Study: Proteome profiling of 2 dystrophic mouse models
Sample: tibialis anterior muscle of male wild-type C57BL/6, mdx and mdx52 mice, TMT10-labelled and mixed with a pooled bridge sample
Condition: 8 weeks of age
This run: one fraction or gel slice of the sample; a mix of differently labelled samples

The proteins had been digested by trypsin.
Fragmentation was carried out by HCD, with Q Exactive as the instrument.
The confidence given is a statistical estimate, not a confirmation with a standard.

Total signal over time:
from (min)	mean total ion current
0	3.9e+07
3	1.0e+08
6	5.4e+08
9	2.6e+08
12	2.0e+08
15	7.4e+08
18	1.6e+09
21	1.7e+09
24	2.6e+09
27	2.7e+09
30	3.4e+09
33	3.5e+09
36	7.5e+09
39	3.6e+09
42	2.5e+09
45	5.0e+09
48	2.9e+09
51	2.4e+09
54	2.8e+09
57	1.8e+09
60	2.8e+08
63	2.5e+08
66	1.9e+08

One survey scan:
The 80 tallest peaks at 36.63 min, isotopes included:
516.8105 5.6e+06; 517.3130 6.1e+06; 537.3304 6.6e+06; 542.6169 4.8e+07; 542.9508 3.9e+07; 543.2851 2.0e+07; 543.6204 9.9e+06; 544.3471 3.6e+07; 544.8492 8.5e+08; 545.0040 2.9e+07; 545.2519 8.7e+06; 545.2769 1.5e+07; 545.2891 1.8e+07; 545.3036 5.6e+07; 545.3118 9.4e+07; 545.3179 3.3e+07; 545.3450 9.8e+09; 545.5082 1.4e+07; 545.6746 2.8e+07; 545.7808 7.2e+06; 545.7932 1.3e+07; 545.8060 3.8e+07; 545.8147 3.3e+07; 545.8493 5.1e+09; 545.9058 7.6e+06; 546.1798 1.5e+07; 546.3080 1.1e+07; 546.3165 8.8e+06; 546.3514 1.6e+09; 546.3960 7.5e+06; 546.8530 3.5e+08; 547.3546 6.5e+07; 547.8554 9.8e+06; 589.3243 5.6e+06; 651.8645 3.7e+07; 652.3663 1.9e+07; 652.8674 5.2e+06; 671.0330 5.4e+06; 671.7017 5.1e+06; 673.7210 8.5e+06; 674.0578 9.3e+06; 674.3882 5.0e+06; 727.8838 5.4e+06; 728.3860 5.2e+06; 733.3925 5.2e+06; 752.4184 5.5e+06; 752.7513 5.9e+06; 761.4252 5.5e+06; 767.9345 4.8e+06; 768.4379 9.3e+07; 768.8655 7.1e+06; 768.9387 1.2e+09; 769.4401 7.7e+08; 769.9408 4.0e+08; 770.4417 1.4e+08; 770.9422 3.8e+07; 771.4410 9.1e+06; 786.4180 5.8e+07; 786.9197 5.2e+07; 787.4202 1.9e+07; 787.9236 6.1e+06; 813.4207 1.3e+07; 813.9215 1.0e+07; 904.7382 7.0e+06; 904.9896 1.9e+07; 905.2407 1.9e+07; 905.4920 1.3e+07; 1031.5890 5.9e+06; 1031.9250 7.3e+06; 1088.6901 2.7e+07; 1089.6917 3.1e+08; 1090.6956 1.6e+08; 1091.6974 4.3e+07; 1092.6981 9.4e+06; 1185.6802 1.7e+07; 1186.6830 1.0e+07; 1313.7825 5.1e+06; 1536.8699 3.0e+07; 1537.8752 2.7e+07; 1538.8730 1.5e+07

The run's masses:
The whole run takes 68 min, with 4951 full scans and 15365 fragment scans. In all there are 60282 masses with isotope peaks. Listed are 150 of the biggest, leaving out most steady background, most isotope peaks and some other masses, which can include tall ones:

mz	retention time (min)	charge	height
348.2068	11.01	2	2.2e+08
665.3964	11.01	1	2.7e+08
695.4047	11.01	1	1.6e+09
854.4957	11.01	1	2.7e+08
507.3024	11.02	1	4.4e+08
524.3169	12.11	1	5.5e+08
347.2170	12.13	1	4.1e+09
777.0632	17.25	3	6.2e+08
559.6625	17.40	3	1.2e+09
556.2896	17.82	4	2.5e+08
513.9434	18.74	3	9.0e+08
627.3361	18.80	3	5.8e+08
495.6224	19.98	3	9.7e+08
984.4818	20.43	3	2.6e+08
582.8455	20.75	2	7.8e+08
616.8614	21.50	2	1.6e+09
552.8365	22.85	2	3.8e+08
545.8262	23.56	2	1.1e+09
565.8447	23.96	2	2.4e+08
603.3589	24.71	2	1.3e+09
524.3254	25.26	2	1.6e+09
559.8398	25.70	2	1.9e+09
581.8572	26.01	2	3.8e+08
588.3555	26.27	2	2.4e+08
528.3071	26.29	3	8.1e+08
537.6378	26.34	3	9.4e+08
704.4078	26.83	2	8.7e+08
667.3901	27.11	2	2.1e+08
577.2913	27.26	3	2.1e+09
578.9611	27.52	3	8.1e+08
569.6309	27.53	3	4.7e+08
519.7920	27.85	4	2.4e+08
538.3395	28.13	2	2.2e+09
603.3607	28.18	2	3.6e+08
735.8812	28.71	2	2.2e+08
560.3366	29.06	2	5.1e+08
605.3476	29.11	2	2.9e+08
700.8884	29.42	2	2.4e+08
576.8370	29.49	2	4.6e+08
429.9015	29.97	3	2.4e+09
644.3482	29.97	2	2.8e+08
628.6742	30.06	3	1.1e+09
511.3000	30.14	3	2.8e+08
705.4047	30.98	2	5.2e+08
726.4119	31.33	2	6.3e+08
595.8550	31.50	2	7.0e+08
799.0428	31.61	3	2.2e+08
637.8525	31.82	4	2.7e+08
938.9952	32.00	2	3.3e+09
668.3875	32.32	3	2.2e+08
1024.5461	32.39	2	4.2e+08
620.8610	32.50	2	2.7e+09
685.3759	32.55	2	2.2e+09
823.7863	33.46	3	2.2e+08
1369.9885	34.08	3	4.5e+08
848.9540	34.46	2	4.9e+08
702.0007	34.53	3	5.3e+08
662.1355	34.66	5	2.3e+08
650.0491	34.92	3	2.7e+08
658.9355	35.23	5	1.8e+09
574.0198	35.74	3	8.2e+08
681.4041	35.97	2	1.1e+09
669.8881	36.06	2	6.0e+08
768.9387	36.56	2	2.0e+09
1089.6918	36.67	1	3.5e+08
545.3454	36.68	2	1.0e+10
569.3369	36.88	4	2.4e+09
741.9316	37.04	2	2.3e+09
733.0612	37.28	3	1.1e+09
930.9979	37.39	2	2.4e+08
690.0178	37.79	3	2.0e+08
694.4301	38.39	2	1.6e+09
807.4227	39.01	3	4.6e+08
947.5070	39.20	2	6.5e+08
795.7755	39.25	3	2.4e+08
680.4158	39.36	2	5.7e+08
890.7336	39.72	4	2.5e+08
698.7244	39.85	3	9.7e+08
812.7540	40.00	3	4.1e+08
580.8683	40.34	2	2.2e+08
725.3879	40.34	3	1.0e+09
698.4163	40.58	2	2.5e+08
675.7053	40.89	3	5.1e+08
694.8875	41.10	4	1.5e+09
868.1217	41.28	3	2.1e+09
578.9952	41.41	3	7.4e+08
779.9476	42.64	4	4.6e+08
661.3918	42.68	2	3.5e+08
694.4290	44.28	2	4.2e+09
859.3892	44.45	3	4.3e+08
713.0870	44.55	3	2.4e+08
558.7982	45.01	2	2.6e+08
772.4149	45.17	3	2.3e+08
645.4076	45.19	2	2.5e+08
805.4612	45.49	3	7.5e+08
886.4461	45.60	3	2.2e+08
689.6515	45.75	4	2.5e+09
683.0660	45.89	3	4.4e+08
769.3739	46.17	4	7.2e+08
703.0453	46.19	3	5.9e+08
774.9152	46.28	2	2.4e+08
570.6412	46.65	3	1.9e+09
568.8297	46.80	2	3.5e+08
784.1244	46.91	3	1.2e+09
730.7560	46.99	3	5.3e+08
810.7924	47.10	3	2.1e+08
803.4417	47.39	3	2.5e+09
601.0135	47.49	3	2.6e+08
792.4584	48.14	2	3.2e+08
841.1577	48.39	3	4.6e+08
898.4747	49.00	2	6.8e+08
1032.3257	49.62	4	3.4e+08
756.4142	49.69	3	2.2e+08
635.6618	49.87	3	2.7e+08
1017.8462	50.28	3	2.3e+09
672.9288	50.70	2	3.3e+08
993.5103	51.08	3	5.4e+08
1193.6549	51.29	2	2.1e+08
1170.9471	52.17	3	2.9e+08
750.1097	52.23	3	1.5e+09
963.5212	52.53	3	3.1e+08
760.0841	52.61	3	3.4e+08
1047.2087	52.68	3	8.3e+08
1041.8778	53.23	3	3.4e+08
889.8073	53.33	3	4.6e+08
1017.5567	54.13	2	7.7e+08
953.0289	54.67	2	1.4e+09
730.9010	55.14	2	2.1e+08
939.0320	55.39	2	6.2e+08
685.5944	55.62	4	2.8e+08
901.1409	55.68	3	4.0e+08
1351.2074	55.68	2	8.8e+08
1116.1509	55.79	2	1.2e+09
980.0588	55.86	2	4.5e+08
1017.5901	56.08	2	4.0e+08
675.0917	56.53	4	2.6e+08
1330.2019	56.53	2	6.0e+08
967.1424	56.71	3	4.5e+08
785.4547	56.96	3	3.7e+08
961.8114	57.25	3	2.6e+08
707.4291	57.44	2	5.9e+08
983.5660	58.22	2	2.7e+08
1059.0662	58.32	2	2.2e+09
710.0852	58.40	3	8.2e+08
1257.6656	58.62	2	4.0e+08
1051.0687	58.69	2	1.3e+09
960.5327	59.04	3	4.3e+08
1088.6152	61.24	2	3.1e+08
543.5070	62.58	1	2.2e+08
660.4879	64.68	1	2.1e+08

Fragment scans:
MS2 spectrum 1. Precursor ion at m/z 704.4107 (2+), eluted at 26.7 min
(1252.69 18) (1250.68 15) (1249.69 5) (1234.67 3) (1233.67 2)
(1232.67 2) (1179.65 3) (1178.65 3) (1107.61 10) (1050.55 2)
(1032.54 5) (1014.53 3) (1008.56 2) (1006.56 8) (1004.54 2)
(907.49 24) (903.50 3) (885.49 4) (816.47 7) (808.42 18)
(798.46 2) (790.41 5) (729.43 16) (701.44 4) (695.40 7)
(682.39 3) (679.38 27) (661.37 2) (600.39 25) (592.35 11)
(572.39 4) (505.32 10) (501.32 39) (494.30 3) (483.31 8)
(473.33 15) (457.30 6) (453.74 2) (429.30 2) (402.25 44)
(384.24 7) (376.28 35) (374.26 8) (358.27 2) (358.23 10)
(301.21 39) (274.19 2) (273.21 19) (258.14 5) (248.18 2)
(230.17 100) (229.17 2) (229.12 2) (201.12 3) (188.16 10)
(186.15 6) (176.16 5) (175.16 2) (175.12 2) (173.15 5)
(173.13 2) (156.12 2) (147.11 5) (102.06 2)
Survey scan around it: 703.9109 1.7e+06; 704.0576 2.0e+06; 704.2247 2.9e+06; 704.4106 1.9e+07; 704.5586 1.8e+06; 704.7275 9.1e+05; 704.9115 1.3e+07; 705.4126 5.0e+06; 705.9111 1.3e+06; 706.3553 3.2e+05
Peak assignments: 102.06 [imm. E] | 173.13 [internal TV-CO] | 201.12 [internal TV] | 229.12 [internal VE] | 230.17 [tag ion] | 273.21 [a1] | 301.21 [b1] | 358.27 [y1-H2O] | 374.26 [a2] | 376.28 [y1] | 384.24 [b2-H2O] | 402.25 [b2] | 473.33 [a3] | 483.31 [b3-H2O] | 501.32 [b3] | 505.32 [y2] | 572.39 [a4] | 592.35 [y3] | 600.39 [b4] | 661.37 [y4-H2O] | 679.38 [y4] | 695.40 [p-H2O++] | 701.44 [a5] | 729.43 [b5] | 790.41 [y5-H2O] | 798.46 [b6-H2O] | 808.42 [y5] | 816.47 [b6] | 885.49 [b7-H2O] | 903.50 [b7] | 907.49 [y6] | 1004.54 [a8] | 1006.56 [y7] | 1014.53 [b8-H2O] | 1032.54 [b8] | 1107.61 [y8]
Likeliest peptide: (tmt)-ATVVESSEK(tmt)
Confidence: 99%

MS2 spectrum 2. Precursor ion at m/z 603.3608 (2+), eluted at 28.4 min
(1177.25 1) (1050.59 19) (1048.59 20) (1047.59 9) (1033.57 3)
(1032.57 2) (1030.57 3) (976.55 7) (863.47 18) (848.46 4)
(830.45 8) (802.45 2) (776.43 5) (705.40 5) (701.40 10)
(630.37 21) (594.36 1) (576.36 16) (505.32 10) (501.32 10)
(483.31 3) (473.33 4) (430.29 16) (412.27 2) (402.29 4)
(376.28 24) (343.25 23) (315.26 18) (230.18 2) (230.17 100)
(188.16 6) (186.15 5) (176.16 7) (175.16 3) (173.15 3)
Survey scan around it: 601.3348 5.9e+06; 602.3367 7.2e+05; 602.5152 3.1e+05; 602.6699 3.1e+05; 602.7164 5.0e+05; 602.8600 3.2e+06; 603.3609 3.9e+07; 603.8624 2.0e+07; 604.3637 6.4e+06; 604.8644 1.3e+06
Peak assignments: 230.17 [tag ion] | 315.26 [a1] | 343.25 [b1] | 376.28 [y1] | 402.29 [a2] | 412.27 [b2-H2O] | 430.29 [b2] | 473.33 [a3] | 483.31 [b3-H2O] | 501.32 [b3] | 505.32 [y2] | 576.36 [y3] | 594.36 [p-H2O++] | 630.37 [b4] | 701.40 [b5] | 705.40 [y4] | 776.43 [y5] | 802.45 [a6] | 830.45 [b6] | 863.47 [y6]
Likeliest peptide: (tmt)-LSAEAEK(tmt)
Confidence: 99%

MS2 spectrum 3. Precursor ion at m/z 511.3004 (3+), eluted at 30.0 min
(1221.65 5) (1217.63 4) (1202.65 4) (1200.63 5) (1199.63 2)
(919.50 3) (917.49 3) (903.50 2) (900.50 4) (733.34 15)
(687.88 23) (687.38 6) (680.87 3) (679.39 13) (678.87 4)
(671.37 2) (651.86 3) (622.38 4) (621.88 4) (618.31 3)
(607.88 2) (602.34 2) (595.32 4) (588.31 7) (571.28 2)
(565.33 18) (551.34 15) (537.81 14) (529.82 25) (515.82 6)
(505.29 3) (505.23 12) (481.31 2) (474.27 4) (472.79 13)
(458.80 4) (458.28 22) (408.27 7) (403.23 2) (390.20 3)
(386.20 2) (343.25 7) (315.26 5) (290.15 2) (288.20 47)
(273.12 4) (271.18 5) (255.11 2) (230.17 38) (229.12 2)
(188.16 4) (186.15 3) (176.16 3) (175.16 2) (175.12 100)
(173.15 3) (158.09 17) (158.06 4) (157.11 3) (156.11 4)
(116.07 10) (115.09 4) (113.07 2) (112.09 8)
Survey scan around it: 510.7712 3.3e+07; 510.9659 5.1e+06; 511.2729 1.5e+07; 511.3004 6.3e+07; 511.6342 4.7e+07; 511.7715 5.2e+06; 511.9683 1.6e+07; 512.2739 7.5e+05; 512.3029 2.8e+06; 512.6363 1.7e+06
Peak assignments: 112.09 [imm. R-NH3] | 157.11 [y1-H2O] | 158.09 [y1-NH3] | 175.12 [y1] | 229.12 [internal ID] | 230.17 [tag ion] | 273.12 [y2-NH3] | 290.15 [y2] | 315.26 [a1] | 343.25 [b1] | 386.20 [y3-NH3] | 403.23 [y3] | 408.27 [b3++] | 458.28 [b2] | 472.79 [b4++] | 474.27 [y4] | 505.29 [p-H2O+++] | 529.82 [b5++] | 537.81 [y7++] | 565.33 [b6++] | 571.28 [y5-NH3] | 588.31 [y5] | 595.32 [y8++] | 602.34 [internal DK(tmt)E] | 621.88 [b7++] | 622.38 [b7++ M+1] | 679.39 [b8++]
Likeliest peptide: (tmt)-LDK(tmt)ENAIDR
Confidence: 50%
Other candidates: (tmt)-LDK(tmt)ENALDR (confidence 50%)
The I/L forms fit the peaks equally well.

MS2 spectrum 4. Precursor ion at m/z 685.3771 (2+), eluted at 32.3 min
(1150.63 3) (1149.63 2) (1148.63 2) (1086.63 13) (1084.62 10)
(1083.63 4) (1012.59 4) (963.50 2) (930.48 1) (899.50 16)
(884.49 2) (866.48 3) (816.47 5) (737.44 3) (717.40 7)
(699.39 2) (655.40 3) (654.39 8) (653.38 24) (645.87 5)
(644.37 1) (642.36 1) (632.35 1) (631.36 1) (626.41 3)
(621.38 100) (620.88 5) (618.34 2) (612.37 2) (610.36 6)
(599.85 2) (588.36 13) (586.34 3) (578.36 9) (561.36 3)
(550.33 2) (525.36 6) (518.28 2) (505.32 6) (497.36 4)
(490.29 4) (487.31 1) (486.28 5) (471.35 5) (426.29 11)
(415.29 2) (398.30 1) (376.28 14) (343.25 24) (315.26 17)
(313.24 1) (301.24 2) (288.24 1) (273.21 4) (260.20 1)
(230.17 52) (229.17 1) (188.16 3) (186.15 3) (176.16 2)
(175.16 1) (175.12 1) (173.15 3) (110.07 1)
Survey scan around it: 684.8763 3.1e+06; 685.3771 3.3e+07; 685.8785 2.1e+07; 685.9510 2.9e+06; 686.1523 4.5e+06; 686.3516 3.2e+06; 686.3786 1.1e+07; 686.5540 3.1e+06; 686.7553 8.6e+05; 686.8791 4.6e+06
Peak assignments: 230.17 [tag ion] | 315.26 [a1] | 343.25 [b1] | 376.28 [y1] | 426.29 [b2-CH4SO] | 487.31 [y2-H2O] | 490.29 [b2] | 505.32 [y2] | 525.36 [b3-CH4SO] | 561.36 [a3] | 588.36 [y3-CH4SO] | 653.38 [p-CH4SO++] | 717.40 [y4-CH4SO] | 816.47 [y5-CH4SO] | 930.48 [b6-CH4SO] | 963.50 [y6-CH4SO]
Likeliest peptide: (tmt)-LM(ox)VEM(ox)EK(tmt)
Confidence: 95%

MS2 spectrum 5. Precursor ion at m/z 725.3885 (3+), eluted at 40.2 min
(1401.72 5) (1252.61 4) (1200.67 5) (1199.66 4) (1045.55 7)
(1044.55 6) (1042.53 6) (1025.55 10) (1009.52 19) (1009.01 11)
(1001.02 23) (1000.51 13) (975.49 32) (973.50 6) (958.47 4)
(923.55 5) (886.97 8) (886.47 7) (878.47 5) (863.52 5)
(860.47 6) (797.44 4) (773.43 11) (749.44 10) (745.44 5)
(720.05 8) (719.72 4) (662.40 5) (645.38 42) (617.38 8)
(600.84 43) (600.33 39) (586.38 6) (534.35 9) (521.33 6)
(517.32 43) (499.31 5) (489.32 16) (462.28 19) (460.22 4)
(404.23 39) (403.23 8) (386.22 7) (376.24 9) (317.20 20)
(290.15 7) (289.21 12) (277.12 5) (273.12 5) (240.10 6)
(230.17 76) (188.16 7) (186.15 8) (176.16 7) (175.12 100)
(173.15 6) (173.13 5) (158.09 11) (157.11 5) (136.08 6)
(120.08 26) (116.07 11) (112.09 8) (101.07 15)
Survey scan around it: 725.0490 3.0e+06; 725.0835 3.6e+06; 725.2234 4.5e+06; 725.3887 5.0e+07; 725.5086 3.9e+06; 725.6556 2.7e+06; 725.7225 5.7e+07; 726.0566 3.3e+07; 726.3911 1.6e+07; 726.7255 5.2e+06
Peak assignments: 101.07 [imm. Q] | 112.09 [imm. R-NH3] | 120.08 [imm. F] | 136.08 [imm. Y] | 157.11 [y1-H2O] | 158.09 [y1-NH3] | 175.12 [y1] | 230.17 [tag ion] | 273.12 [y2-NH3] | 277.12 [internal FE] | 289.21 [a1] | 290.15 [y2] | 317.20 [b1] | 376.24 [a2] | 386.22 [b2-H2O] | 403.23 [y3] | 404.23 [b2] | 462.28 [y5++] | 489.32 [a3] | 499.31 [b3-H2O] | 517.32 [b3] | 521.33 [internal YK(tmt)] | 586.38 [internal K(tmt)LD] | 600.33 [y7++] | 600.84 [y7++ M+1] | 617.38 [a4] | 645.38 [b4] | 719.72 [p-NH3+++] | 720.05 [p-NH3+++ M+1] | 745.44 [a5] | 749.44 [internal YK(tmt)LD] | 773.43 [b5] | 797.44 [internal FEYK(tmt)] | 860.47 [b6] | 886.47 [b11++] | 886.97 [b11++ M+1] | 923.55 [y5] | 958.47 [b7-NH3] | 975.49 [b7] | 1199.66 [y7] | 1200.67 [y7 M+1] | 1401.72 [y9]
Likeliest peptide: (tmt)-SSLQQSDFEYK(tmt)LDR
Confidence: 99%

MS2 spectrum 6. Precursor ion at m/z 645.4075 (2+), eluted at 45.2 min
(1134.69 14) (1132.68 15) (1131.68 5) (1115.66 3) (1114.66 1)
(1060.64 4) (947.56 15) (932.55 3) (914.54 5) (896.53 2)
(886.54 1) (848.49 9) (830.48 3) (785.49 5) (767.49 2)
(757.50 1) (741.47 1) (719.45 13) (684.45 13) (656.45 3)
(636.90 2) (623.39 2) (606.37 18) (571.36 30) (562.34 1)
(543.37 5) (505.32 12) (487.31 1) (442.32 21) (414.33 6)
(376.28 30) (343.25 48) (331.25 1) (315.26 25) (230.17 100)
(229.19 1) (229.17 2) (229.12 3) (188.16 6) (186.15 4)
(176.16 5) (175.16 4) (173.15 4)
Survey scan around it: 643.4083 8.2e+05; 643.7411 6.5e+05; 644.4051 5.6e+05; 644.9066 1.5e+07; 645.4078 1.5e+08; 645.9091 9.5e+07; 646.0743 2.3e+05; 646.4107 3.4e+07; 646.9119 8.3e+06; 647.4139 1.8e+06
Peak assignments: 229.12 [internal VE] | 230.17 [tag ion] | 315.26 [a1] | 343.25 [b1] | 376.28 [y1] | 414.33 [a2] | 442.32 [b2] | 487.31 [y2-H2O] | 505.32 [y2] | 543.37 [a3] | 571.36 [b3] | 606.37 [y3] | 656.45 [a4] | 684.45 [b4] | 719.45 [y4] | 757.50 [a5] | 767.49 [b5-H2O] | 785.49 [b5] | 830.48 [y5-H2O] | 848.49 [y5] | 886.54 [a6] | 896.53 [b6-H2O] | 914.54 [b6] | 947.56 [y6]
Likeliest peptide: (tmt)-LVELTEK(tmt)
Confidence: 99%

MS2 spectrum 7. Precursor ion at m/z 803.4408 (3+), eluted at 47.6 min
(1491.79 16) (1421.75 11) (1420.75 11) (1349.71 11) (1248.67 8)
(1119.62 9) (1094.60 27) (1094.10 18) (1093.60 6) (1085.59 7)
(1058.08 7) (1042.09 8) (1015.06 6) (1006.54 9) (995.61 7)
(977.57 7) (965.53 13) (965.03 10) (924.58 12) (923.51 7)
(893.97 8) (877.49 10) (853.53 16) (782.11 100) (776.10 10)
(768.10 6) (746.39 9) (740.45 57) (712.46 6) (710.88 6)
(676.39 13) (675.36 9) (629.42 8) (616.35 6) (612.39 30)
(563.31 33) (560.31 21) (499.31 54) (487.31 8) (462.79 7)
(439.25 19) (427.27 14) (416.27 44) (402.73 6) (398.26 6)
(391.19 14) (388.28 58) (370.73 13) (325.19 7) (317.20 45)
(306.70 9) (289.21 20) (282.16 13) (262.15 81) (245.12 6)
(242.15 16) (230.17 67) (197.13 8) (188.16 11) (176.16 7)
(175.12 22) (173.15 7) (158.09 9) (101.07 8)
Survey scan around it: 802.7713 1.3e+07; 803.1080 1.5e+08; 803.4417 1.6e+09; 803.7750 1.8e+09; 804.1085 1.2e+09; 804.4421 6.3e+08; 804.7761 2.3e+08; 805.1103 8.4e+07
Peak assignments: 101.07 [imm. Q] | 158.09 [y1-NH3] | 175.12 [y1] | 230.17 [tag ion] | 242.15 [internal LQ] | 245.12 [y2-NH3] | 262.15 [y2] | 289.21 [a1] | 317.20 [b1] | 388.28 [a2] | 391.19 [y3] | 398.26 [b2-H2O] | 416.27 [b2] | 439.25 [y5++] | 487.31 [internal EK(tmt)] | 499.31 [b3-CH4SO] | 560.31 [y7++] | 563.31 [b3] | 612.39 [b4-CH4SO] | 616.35 [internal EK(tmt)E] | 675.36 [y9++] | 676.39 [b4] | 710.88 [y10++] | 740.45 [b5-CH4SO] | 746.39 [y11++] | 782.11 [p-CH4SO+++] | 853.53 [b6-CH4SO] | 877.49 [y5] | 923.51 [y14++] | 995.61 [b8-CH4SO] | 1006.54 [y6] | 1119.62 [y7] | 1248.67 [y8] | 1349.71 [y9] | 1420.75 [y10] | 1421.75 [y10 M+1] | 1491.79 [y11]
Likeliest peptide: (tmt)-SVM(ox)LQIAATELEK(tmt)EESR
Confidence: 99%

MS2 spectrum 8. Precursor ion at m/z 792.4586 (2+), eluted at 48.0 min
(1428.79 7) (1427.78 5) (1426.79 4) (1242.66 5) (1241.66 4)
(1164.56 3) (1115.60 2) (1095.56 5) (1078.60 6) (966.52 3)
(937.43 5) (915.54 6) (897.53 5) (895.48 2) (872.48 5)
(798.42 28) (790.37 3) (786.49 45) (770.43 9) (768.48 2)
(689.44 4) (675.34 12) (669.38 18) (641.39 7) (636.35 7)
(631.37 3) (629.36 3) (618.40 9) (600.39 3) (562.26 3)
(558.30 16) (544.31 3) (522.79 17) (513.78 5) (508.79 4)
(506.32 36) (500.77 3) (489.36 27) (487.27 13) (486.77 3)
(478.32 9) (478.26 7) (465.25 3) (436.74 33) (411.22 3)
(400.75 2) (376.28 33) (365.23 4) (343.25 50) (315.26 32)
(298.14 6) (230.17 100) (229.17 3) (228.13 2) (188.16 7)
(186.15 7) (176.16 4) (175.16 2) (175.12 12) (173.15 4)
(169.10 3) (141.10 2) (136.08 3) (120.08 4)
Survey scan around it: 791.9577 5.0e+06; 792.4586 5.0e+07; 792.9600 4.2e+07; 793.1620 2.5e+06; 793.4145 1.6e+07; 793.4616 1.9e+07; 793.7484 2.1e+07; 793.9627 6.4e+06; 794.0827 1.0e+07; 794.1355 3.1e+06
Peak assignments: 136.08 [imm. Y] | 141.10 [internal PA-CO] | 169.10 [internal PA] | 230.17 [tag ion] | 298.14 [internal EPA] | 315.26 [a1] | 343.25 [b1] | 376.28 [y1] | 411.22 [internal PAEL] | 478.32 [a2] | 489.36 [y2] | 506.32 [b2] | 600.39 [y3-H2O] | 618.40 [y3] | 669.38 [b3] | 689.44 [y4] | 768.48 [y5-H2O] | 770.43 [a4] | 786.49 [y5] | 798.42 [b4] | 895.48 [b5] | 897.53 [y6-H2O] | 915.54 [y6] | 966.52 [b6] | 1078.60 [y7] | 1095.56 [b7] | 1241.66 [y8] | 1242.66 [y8 M+1]
Likeliest peptide: (tmt)-LYYEPAELK(tmt)
Confidence: 99%

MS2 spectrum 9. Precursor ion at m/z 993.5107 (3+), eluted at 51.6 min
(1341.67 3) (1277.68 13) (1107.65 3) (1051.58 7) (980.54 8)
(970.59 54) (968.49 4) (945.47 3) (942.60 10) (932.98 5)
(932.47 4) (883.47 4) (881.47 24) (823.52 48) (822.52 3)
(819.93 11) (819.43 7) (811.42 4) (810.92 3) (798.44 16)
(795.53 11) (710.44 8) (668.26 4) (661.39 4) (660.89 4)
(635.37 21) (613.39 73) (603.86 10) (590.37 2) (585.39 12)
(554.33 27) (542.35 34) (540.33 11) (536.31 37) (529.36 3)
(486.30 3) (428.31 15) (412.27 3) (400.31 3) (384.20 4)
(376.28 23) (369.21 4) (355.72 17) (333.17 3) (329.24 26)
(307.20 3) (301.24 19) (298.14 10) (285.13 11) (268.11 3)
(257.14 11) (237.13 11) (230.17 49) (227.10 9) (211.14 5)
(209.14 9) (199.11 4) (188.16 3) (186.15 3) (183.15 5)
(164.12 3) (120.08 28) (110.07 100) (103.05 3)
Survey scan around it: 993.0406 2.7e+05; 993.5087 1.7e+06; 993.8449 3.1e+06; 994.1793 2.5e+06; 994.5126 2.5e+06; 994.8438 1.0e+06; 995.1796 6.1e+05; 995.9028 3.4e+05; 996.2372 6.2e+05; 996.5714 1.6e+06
Peak assignments: 110.07 [imm. H] | 120.08 [imm. F] | 183.15 [internal PI-CO] | 199.11 [internal PE-CO] | 209.14 [internal HV-CO] | 211.14 [internal PI] | 227.10 [internal PE] | 230.17 [tag ion] | 237.13 [internal HV] | 257.14 [internal FH-CO] | 285.13 [internal FH] | 298.14 [internal PEA] | 301.24 [a1] | 329.24 [b1] | 376.28 [y1] | 384.20 [internal FHV] | 400.31 [a2] | 428.31 [b2] | 536.31 [y2] | 542.35 [b3] | 554.33 [b8++] | 585.39 [a4] | 603.86 [b9++] | 613.39 [b4] | 635.37 [y3] | 660.89 [b10++] | 661.39 [b10++ M+1] | 710.44 [b5] | 795.53 [a6] | 798.44 [y4] | 810.92 [b13-NH3++] | 811.42 [b13-NH3++ M+1] | 819.43 [b13++] | 819.93 [b13++ M+1] | 823.52 [b6] | 881.47 [y5-CH4SO] | 932.47 [b15++] | 932.98 [b15++ M+1] | 942.60 [a7] | 945.47 [y5] | 970.59 [b7] | 980.54 [y6-CH4SO] | 1051.58 [y7-CH4SO] | 1107.65 [b8] | 1277.68 [y9-CH4SO] | 1341.67 [y9]
Likeliest peptide: (tmt)-VVNAPIFHVNSDDPEAVM(ox)YVC(cam)K(tmt)
Confidence: 99%

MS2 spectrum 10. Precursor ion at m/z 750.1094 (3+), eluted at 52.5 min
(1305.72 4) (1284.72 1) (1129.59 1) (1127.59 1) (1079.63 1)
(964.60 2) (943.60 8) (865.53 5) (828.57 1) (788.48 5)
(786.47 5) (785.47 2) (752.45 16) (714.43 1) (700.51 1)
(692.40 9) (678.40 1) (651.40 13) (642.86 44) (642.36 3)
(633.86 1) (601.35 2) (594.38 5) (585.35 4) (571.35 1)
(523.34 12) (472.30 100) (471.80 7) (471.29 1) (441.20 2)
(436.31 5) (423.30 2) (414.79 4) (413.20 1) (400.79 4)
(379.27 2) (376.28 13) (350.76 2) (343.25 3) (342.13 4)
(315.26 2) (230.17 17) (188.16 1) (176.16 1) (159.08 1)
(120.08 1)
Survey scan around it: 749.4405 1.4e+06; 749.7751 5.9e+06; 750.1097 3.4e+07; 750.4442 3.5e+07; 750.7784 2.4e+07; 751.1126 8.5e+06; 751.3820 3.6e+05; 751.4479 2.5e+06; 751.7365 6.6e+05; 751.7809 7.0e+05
Peak assignments: 120.08 [imm. F] | 159.08 [internal TG] | 230.17 [tag ion] | 315.26 [a1] | 342.13 [internal DPE] | 343.25 [b1] | 350.76 [b2++] | 376.28 [y1] | 379.27 [b3++] | 414.79 [b4++] | 441.20 [internal PEDV] | 472.30 [b5++] | 523.34 [y2] | 585.35 [b7++] | 594.38 [y3] | 601.35 [internal K(tmt)GAD] | 633.86 [b8-H2O++] | 642.86 [b8++] | 651.40 [y4] | 692.40 [b9++] | 700.51 [b2] | 752.45 [y5] | 828.57 [b4] | 865.53 [y6] | 943.60 [b5] | 964.60 [y7] | 1079.63 [y8] | 1284.72 [b8] | 1305.72 [y10]
Likeliest peptide: (tmt)-LK(tmt)GADPEDVITGAFK(tmt)
Confidence: 99%

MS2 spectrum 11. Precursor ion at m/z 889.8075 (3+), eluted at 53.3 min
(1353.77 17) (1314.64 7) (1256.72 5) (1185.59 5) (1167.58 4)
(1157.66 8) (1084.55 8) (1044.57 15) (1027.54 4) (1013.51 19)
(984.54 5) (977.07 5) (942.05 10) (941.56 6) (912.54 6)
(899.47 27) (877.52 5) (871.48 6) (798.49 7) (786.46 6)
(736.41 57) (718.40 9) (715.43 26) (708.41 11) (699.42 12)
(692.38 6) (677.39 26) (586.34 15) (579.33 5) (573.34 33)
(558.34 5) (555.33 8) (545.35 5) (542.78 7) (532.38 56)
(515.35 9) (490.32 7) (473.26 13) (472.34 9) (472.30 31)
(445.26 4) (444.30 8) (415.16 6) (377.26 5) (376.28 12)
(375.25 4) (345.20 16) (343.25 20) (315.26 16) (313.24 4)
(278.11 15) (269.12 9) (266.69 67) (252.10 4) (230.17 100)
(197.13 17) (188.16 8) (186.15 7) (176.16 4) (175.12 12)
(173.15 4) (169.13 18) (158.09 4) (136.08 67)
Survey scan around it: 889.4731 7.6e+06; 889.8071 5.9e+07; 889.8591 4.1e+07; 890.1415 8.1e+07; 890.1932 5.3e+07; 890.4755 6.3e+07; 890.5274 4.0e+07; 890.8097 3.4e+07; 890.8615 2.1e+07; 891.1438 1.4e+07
Peak assignments: 136.08 [imm. Y] | 158.09 [y1-NH3] | 169.13 [internal PV-CO] | 175.12 [y1] | 197.13 [internal PV] | 230.17 [tag ion] | 266.69 [y2++] | 278.11 [internal YN] | 315.26 [a1] | 343.25 [b1] | 444.30 [a2] | 472.30 [b2] | 515.35 [y2-NH3] | 532.38 [y2] | 545.35 [a3] | 555.33 [b3-H2O] | 573.34 [b3] | 579.33 [y7++] | 677.39 [y9++] | 708.41 [a4] | 718.40 [b4-H2O] | 736.41 [b4] | 871.48 [a5] | 899.47 [b5] | 1013.51 [b6] | 1027.54 [y6-NH3] | 1044.57 [y6] | 1084.55 [b7] | 1157.66 [y7] | 1167.58 [b8-H2O] | 1185.59 [b8] | 1256.72 [y8] | 1314.64 [b9] | 1353.77 [y9]
Likeliest peptide: (tmt)-LETYYNATEPVISFYDK(tmt)R
Confidence: 99%

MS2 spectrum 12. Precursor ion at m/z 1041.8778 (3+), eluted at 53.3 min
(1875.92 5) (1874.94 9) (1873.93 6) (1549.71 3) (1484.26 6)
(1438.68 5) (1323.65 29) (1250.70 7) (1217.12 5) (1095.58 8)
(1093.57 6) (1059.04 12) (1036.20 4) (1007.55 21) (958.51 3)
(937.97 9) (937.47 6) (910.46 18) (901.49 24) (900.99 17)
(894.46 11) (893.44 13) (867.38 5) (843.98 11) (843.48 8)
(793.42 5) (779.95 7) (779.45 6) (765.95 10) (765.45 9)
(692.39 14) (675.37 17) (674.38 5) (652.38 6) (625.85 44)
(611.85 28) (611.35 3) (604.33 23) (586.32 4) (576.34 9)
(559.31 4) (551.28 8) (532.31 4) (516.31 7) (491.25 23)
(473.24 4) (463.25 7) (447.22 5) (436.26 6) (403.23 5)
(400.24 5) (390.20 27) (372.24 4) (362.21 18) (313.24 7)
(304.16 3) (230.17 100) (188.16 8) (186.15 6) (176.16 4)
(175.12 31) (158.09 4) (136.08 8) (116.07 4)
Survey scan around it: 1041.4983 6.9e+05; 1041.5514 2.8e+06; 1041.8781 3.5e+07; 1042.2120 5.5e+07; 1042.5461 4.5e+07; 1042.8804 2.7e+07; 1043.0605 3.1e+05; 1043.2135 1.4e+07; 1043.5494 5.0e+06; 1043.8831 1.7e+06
Peak assignments: 136.08 [imm. Y] | 158.09 [y1-NH3] | 175.12 [y1] | 230.17 [tag ion] | 304.16 [y2] | 362.21 [a1] | 390.20 [b1] | 403.23 [y3] | 436.26 [internal PPLQ] | 463.25 [a2] | 473.24 [b2-H2O] | 491.25 [b2] | 516.31 [y4] | 551.28 [internal PPLQD] | 576.34 [a3] | 586.32 [b3-H2O] | 604.33 [b3] | 625.85 [b6++] | 674.38 [b7++] | 675.37 [b4] | 779.45 [b9++] | 779.95 [b9++ M+1] | 793.42 [y6] | 843.48 [b10++] | 843.98 [b10++ M+1] | 893.44 [b5] | 900.99 [b11++] | 901.49 [b11++ M+1] | 937.47 [y17++] | 937.97 [y17++ M+1] | 1007.55 [y8] | 1036.20 [p-NH3+++] | 1059.04 [b15++] | 1250.70 [b6] | 1323.65 [y12] | 1438.68 [y13] | 1549.71 [y14-NH3] | 1873.93 [y17] | 1874.94 [y17 M+1]
Likeliest peptide: (tmt)-C(cam)TLAW(diox)K(tmt)PPLQDGGSDITNYIVER
Confidence: 90%

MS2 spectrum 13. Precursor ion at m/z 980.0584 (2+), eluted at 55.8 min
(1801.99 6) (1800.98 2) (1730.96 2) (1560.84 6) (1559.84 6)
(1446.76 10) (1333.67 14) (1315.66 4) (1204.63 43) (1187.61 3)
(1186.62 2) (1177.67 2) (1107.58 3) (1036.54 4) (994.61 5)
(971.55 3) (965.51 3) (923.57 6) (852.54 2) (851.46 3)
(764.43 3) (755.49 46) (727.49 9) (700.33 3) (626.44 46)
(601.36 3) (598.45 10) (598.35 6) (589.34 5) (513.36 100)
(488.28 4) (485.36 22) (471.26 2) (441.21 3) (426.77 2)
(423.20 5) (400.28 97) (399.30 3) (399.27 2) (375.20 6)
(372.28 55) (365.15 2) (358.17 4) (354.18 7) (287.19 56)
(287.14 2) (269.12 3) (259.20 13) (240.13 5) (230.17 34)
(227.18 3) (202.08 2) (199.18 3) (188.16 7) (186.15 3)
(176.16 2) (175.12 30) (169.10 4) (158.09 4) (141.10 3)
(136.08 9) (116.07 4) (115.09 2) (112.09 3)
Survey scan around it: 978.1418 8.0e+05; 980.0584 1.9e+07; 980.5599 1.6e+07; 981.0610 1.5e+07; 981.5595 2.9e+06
Peak assignments: 112.09 [imm. R-NH3] | 136.08 [imm. Y] | 141.10 [internal PA-CO] | 158.09 [y1-NH3] | 169.10 [internal PA] | 175.12 [y1] | 199.18 [internal LL-CO] | 202.08 [internal NS] | 227.18 [internal LL] | 230.17 [tag ion] | 240.13 [internal PAA] | 259.20 [a1] | 287.14 [y2-NH3] | 287.19 [b1] | 354.18 [internal PAAN] | 358.17 [y3-NH3] | 365.15 [internal NSY] | 372.28 [a2] | 375.20 [y3] | 400.28 [b2] | 441.21 [internal PAANS] | 471.26 [y4-NH3] | 485.36 [a3] | 488.28 [y4] | 513.36 [b3] | 598.45 [a4] | 601.36 [y5] | 626.44 [b4] | 727.49 [a5] | 755.49 [b5] | 764.43 [y6] | 851.46 [y7] | 852.54 [b6] | 923.57 [b7] | 965.51 [y8] | 994.61 [b8] | 1036.54 [y9] | 1107.58 [y10] | 1177.67 [b10-H2O] | 1186.62 [y11-H2O] | 1187.61 [y11-NH3] | 1204.63 [y11] | 1315.66 [y12-H2O] | 1333.67 [y12] | 1446.76 [y13] | 1559.84 [y14] | 1560.84 [y14 M+1]
Likeliest peptide: (tmt)-GLLIEPAANSYLLAER
Confidence: 99%

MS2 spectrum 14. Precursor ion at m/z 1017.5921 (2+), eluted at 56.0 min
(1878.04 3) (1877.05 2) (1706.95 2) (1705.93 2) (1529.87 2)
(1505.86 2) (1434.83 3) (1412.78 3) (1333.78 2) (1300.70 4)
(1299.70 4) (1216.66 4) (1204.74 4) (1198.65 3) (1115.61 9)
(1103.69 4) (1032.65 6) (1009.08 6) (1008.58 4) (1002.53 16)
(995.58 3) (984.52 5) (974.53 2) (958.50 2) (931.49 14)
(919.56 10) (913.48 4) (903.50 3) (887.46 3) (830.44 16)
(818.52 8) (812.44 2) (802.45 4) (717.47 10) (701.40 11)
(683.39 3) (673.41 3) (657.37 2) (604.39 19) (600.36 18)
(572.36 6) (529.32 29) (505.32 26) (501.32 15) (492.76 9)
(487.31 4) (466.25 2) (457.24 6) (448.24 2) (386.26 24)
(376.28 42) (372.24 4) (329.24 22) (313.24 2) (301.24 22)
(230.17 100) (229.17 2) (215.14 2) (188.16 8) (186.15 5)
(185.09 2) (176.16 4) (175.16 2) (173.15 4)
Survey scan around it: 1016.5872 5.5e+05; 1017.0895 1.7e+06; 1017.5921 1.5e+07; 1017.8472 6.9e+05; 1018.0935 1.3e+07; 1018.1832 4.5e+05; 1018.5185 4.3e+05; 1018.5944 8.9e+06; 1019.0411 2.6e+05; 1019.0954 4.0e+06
Peak assignments: 215.14 [internal LT] | 230.17 [tag ion] | 301.24 [a1] | 329.24 [b1] | 376.28 [y1] | 386.26 [b2] | 487.31 [y2-H2O] | 501.32 [a3] | 505.32 [y2] | 529.32 [b3] | 572.36 [a4] | 600.36 [b4] | 604.39 [y3] | 673.41 [a5] | 683.39 [b5-H2O] | 701.40 [b5] | 717.47 [y4] | 802.45 [a6] | 812.44 [b6-H2O] | 818.52 [y5] | 830.44 [b6] | 903.50 [a7] | 913.48 [b7-H2O] | 919.56 [y6] | 931.49 [b7] | 974.53 [a8] | 984.52 [b8-H2O] | 1002.53 [b8] | 1008.58 [p-H2O++] | 1009.08 [p-NH3++] | 1032.65 [y7] | 1103.69 [y8] | 1115.61 [b9] | 1198.65 [b10-H2O] | 1204.74 [y9] | 1216.66 [b10] | 1299.70 [b11-H2O] | 1300.70 [b11-H2O M+1] | 1333.78 [y10] | 1412.78 [b12-H2O] | 1434.83 [y11] | 1505.86 [y12] | 1529.87 [b13] | 1705.93 [y14]
Likeliest peptide: (tmt)-VGE(me)ATETALTTLVEK(tmt)
Confidence: 90%

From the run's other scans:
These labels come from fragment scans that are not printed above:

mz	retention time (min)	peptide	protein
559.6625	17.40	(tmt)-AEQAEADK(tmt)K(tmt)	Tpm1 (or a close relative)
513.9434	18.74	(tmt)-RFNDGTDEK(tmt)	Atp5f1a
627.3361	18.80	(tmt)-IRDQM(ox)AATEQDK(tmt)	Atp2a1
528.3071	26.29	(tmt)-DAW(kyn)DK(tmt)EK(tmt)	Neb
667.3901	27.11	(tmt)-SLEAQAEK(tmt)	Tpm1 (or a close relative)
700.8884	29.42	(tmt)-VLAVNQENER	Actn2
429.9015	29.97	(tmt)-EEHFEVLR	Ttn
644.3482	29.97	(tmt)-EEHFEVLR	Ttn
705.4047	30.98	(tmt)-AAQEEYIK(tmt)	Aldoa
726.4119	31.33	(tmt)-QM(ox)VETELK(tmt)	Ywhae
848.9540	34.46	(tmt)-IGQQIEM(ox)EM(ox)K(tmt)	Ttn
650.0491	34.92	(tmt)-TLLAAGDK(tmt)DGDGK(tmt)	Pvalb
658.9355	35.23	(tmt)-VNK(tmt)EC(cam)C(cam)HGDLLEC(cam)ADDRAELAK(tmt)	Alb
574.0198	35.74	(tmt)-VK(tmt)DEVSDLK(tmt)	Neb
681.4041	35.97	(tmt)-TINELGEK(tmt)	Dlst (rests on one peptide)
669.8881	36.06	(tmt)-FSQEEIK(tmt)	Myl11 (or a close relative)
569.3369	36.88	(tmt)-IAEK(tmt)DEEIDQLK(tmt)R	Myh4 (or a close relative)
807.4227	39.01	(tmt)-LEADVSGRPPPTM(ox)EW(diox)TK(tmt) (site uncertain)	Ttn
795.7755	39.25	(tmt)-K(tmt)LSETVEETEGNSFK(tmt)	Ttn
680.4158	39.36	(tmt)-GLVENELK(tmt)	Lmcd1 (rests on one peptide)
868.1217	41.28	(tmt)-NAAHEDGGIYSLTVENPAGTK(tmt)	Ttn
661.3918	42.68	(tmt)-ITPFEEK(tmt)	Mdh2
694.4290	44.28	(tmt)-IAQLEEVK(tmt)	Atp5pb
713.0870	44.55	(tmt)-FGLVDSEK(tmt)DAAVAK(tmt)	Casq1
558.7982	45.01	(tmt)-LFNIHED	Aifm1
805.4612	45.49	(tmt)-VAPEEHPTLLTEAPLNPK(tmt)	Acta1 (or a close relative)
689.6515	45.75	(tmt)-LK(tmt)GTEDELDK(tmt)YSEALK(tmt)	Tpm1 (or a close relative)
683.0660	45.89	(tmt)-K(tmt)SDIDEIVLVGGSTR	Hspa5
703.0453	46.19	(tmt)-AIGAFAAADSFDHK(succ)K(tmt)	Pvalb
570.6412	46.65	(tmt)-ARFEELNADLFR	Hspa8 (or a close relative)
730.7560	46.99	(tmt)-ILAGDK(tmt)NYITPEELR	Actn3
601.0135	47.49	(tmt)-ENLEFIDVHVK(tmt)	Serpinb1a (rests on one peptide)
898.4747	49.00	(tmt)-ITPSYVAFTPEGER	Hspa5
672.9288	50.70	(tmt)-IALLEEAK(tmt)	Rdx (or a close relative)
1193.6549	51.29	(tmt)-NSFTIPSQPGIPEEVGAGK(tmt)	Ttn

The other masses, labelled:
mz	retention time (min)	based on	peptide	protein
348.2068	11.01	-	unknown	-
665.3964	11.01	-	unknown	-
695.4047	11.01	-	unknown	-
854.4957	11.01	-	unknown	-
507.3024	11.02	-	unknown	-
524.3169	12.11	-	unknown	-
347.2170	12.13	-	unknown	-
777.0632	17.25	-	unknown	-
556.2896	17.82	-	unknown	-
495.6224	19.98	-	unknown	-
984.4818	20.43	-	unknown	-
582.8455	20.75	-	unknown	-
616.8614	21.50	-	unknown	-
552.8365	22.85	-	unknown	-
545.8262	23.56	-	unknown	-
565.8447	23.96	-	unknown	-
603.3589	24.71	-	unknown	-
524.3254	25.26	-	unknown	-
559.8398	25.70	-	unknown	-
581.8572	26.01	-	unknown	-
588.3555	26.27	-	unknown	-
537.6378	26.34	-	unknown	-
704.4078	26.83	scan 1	(tmt)-ATVVESSEK(tmt)	Ywhag
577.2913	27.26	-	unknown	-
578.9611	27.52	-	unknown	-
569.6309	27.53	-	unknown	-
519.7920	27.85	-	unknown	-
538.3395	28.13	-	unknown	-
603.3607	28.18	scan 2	(tmt)-LSAEAEK(tmt)	Plec
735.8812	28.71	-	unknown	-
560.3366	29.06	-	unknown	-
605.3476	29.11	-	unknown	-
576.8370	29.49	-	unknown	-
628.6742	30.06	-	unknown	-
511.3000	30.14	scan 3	(tmt)-LDK(tmt)ENAIDR (I or L uncertain)	Tpm1 (or a close relative)
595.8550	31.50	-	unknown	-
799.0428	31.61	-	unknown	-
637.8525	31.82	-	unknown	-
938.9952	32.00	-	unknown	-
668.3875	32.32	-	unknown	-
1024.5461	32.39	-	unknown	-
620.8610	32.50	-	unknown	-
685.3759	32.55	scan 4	(tmt)-LM(ox)VEM(ox)EK(tmt)	Ckm
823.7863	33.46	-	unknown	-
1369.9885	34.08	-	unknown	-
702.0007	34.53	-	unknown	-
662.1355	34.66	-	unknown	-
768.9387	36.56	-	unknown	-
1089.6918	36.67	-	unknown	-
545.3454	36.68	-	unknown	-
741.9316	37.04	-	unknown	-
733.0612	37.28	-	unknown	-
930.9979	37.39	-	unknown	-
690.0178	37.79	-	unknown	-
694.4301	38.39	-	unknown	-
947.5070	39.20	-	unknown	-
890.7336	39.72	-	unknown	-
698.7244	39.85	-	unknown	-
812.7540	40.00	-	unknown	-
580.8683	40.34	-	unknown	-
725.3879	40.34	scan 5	(tmt)-SSLQQSDFEYK(tmt)LDR	Neb
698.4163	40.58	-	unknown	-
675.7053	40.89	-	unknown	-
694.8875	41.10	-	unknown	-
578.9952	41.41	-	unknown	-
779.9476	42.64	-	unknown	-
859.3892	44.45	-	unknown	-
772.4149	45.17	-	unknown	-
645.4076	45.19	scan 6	(tmt)-LVELTEK(tmt)	Lrpprc
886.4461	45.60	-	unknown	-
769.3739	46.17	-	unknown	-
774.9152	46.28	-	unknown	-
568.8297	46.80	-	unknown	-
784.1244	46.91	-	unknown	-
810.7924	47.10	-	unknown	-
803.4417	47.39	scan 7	(tmt)-SVM(ox)LQIAATELEK(tmt)EESR	Tnni2
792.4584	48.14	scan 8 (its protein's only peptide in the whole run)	(tmt)-LYYEPAELK(tmt)	Phka1 (rests on one peptide)
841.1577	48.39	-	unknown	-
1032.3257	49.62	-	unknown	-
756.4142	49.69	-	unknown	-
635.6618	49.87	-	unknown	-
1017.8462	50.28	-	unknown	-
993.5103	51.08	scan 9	(tmt)-VVNAPIFHVNSDDPEAVM(ox)YVC(cam)K(tmt)	Ogdh
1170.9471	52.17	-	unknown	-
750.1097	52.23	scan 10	(tmt)-LK(tmt)GADPEDVITGAFK(tmt)	Myl11
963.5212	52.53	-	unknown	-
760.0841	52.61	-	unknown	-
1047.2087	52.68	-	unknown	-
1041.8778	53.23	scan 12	(tmt)-C(cam)TLAW(diox)K(tmt)PPLQDGGSDITNYIVER	Ttn
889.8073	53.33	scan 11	(tmt)-LETYYNATEPVISFYDK(tmt)R	Ak1
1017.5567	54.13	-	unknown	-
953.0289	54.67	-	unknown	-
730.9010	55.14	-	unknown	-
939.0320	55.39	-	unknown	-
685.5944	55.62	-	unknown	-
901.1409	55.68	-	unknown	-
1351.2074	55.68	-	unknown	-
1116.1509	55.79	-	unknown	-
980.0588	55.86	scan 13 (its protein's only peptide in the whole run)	(tmt)-GLLIEPAANSYLLAER	Tgm2 (rests on one peptide)
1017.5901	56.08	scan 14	(tmt)-VGE(me)ATETALTTLVEK(tmt)	Atp2a1
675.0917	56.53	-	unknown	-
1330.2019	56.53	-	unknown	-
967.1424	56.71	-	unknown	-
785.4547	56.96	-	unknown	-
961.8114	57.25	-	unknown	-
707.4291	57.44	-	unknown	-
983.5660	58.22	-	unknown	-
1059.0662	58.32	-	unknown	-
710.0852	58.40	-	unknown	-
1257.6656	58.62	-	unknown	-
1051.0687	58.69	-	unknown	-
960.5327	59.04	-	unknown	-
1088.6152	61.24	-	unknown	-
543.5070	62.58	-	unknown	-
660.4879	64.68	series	likely an ethoxylated polymer, in a series 44.026 Da apart in neutral mass	-

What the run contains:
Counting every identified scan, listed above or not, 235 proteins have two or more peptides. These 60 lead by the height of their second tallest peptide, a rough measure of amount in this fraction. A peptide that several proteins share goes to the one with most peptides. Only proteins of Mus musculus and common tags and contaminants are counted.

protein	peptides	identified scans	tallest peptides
Titin (Ttn, A2ASS6)	224	283	2.4e+09 2.1e+09 4.9e+08
Tropomyosin alpha-1 chain (Tpm1, P58771)	27	46	2.5e+09 1.2e+09 2.8e+08
Nebulin (Neb, A0A571BF58)	61	81	1.0e+09 8.2e+08 8.1e+08
Myosin regulatory light chain 11 (Myl11, P97457)	14	29	1.5e+09 6.0e+08 1.3e+08
Myosin-4 (Myh4, Q5SX39)	91	141	2.4e+09 5.1e+08 1.9e+08
Endoplasmic reticulum chaperone BiP (Hspa5, P20029)	5	7	6.8e+08 4.4e+08 1.4e+08
Sarcoplasmic/endoplasmic reticulum calcium ATPase 1 (Atp2a1, Q8R429)	21	31	5.8e+08 4.0e+08 1.0e+08
Plectin (Plec, Q9QXS1)	24	31	5.7e+08 3.6e+08 2.0e+07
Parvalbumin alpha (Pvalb, P32848)	7	12	5.9e+08 2.7e+08 6.4e+07
Actin, alpha skeletal muscle (Acta1, P68134) (or a close relative)	12	28	7.5e+08 1.9e+08 1.4e+08
Albumin (Alb, P07724)	9	11	1.8e+09 1.5e+08 4.3e+07
Glycogen phosphorylase, muscle form (Pygm, Q9WUB3)	22	38	1.9e+08 1.4e+08 9.2e+07
Pyruvate kinase PKM (Pkm, P52480)	12	16	1.7e+08 1.2e+08 1.4e+07
Myosin-1 (Myh1, Q5SX40)	29	39	1.3e+08 1.1e+08 1.0e+08
Heat shock cognate 71 kDa protein (Hspa8, P63017)	9	14	1.9e+09 8.3e+07 1.5e+07
Alpha-actinin-3 (Actn3, O88990)	24	35	5.3e+08 8.1e+07 3.9e+07
Fructose-bisphosphate aldolase A (Aldoa, P05064)	10	13	5.2e+08 6.8e+07 5.2e+07
Myosin light chain 1/3, skeletal muscle isoform (Myl1, P05977)	11	23	1.2e+08 5.6e+07 4.5e+07
Malate dehydrogenase, mitochondrial (Mdh2, P08249)	7	8	3.5e+08 5.3e+07 1.2e+07
Tropomyosin beta chain (Tpm2, P58774)	15	19	8.3e+07 5.1e+07 3.9e+07
Isoform 3 of Titin (Ttn, A2ASS6-3)	2	3	5.4e+07 5.0e+07
Ribosome-binding protein 1 (Rrbp1, Q99PL5)	3	3	4.8e+07 4.5e+07 1.7e+06
Phosphoglycerate mutase 2 (Pgam2, O70250)	4	11	1.5e+08 3.8e+07 1.5e+07
Filamin-C (Flnc, Q8VHX6)	14	16	5.9e+07 3.6e+07 2.0e+07
Creatine kinase M-type (Ckm, P07310)	10	15	2.2e+09 3.5e+07 2.9e+07
Alpha-actinin-2 (Actn2, Q9JI91)	12	15	2.4e+08 3.4e+07 1.3e+07
Beta-enolase (Eno3, P21550)	8	8	5.1e+07 3.3e+07 2.0e+07
Serine (or cysteine) peptidase inhibitor, clade A, member 3K (Serpina3k, A0A0R4J0I1)	4	4	1.1e+08 3.3e+07 1.4e+06
Glycogen debranching enzyme (Agl, F8VPN4)	4	4	9.5e+07 3.2e+07 5.9e+06
Phosphoglucomutase-1 (Pgm1, Q9D0F9)	6	6	6.6e+07 3.1e+07 4.0e+06
Myosin-binding protein C, slow-type (Mybpc1, Q6P6L5)	14	15	3.5e+07 3.0e+07 1.5e+07
ATP synthase F(1) complex catalytic subunit beta, mitochondrial (Atp5f1b, P56480)	5	9	1.1e+09 3.0e+07 9.9e+06
Alpha-actinin-4 (Actn4, P57780)	3	4	4.7e+07 3.0e+07 1.3e+06
Long-chain specific acyl-CoA dehydrogenase, mitochondrial (Acadl, P51174)	2	3	1.2e+08 2.9e+07
Glyceraldehyde-3-phosphate dehydrogenase (Gapdh, P16858)	5	7	2.7e+07 2.7e+07 1.7e+07
Triosephosphate isomerase (Tpi1, P17751)	2	4	3.1e+07 2.4e+07
Spectrin alpha chain, non-erythrocytic 1 (Sptan1, P16546)	4	5	5.5e+07 2.3e+07 7.0e+06
Isocitrate dehydrogenase [NAD] subunit alpha, mitochondrial (Idh3a, Q9D6R2)	5	7	7.0e+07 2.1e+07 1.3e+07
ATP synthase F(1) complex subunit alpha, mitochondrial (Atp5f1a, Q03265)	9	16	9.0e+08 2.0e+07 1.0e+07
Myosin-binding protein C, fast-type (Mybpc2, Q5XKE0)	15	17	4.2e+07 1.8e+07 8.7e+06
Obscurin (Obscn, A2AAJ9)	8	10	6.3e+07 1.8e+07 1.1e+07
Glycerol-3-phosphate dehydrogenase [NAD(+)], cytoplasmic (Gpd1, P13707)	3	3	1.2e+08 1.8e+07 6.2e+06
Desmin (Des, P31001)	8	9	2.6e+07 1.7e+07 4.9e+06
Troponin T, fast skeletal muscle (Tnnt3, Q9QZ47)	7	7	7.7e+07 1.7e+07 1.1e+07
Apoptosis-inducing factor 1, mitochondrial (Aifm1, Q9Z0X1)	2	2	2.6e+08 1.7e+07
Long-chain-fatty-acid--CoA ligase 1 (Acsl1, P41216)	6	6	2.8e+07 1.6e+07 7.2e+06
Calsequestrin-1 (Casq1, O09165)	3	6	2.4e+08 1.6e+07 1.6e+07
Talin-1 (Tln1, P26039)	3	3	4.3e+07 1.6e+07 3.9e+06
Myomesin 2 (Myom2, Q14BI5)	15	16	1.8e+07 1.5e+07 1.3e+07
MICOS complex subunit Mic60 (Immt, Q8CAQ8)	4	5	1.9e+08 1.5e+07 5.0e+06
Leucine-rich PPR motif-containing protein, mitochondrial (Lrpprc, Q6PB66)	4	5	2.5e+08 1.5e+07 1.3e+07
Troponin I, fast skeletal muscle (Tnni2, P13412)	3	13	2.5e+09 1.4e+07 1.1e+07
Phosphoglycerate kinase 1 (Pgk1, P09411)	4	4	3.0e+07 1.4e+07 1.4e+07
Sarcalumenin (Srl, Q7TQ48)	8	9	1.8e+07 1.3e+07 1.0e+07
Adenylate kinase isoenzyme 1 (Ak1, Q9R0Y5)	6	8	4.6e+08 1.3e+07 4.0e+06
Troponin C, skeletal muscle (Tnnc2, P20801)	6	6	1.7e+07 1.3e+07 8.9e+06
Kinectin (Ktn1, Q61595)	5	6	1.0e+08 1.3e+07 2.3e+06
EH domain-binding protein 1-like protein 1 (Ehbp1l1, Q99MS7)	4	5	3.4e+07 1.3e+07 1.2e+07
Glycine--tRNA ligase (Gars1, Q9CZD3)	2	3	4.7e+07 1.2e+07
Myomesin-1 (Myom1, Q62234)	9	11	6.3e+07 1.1e+07 9.2e+06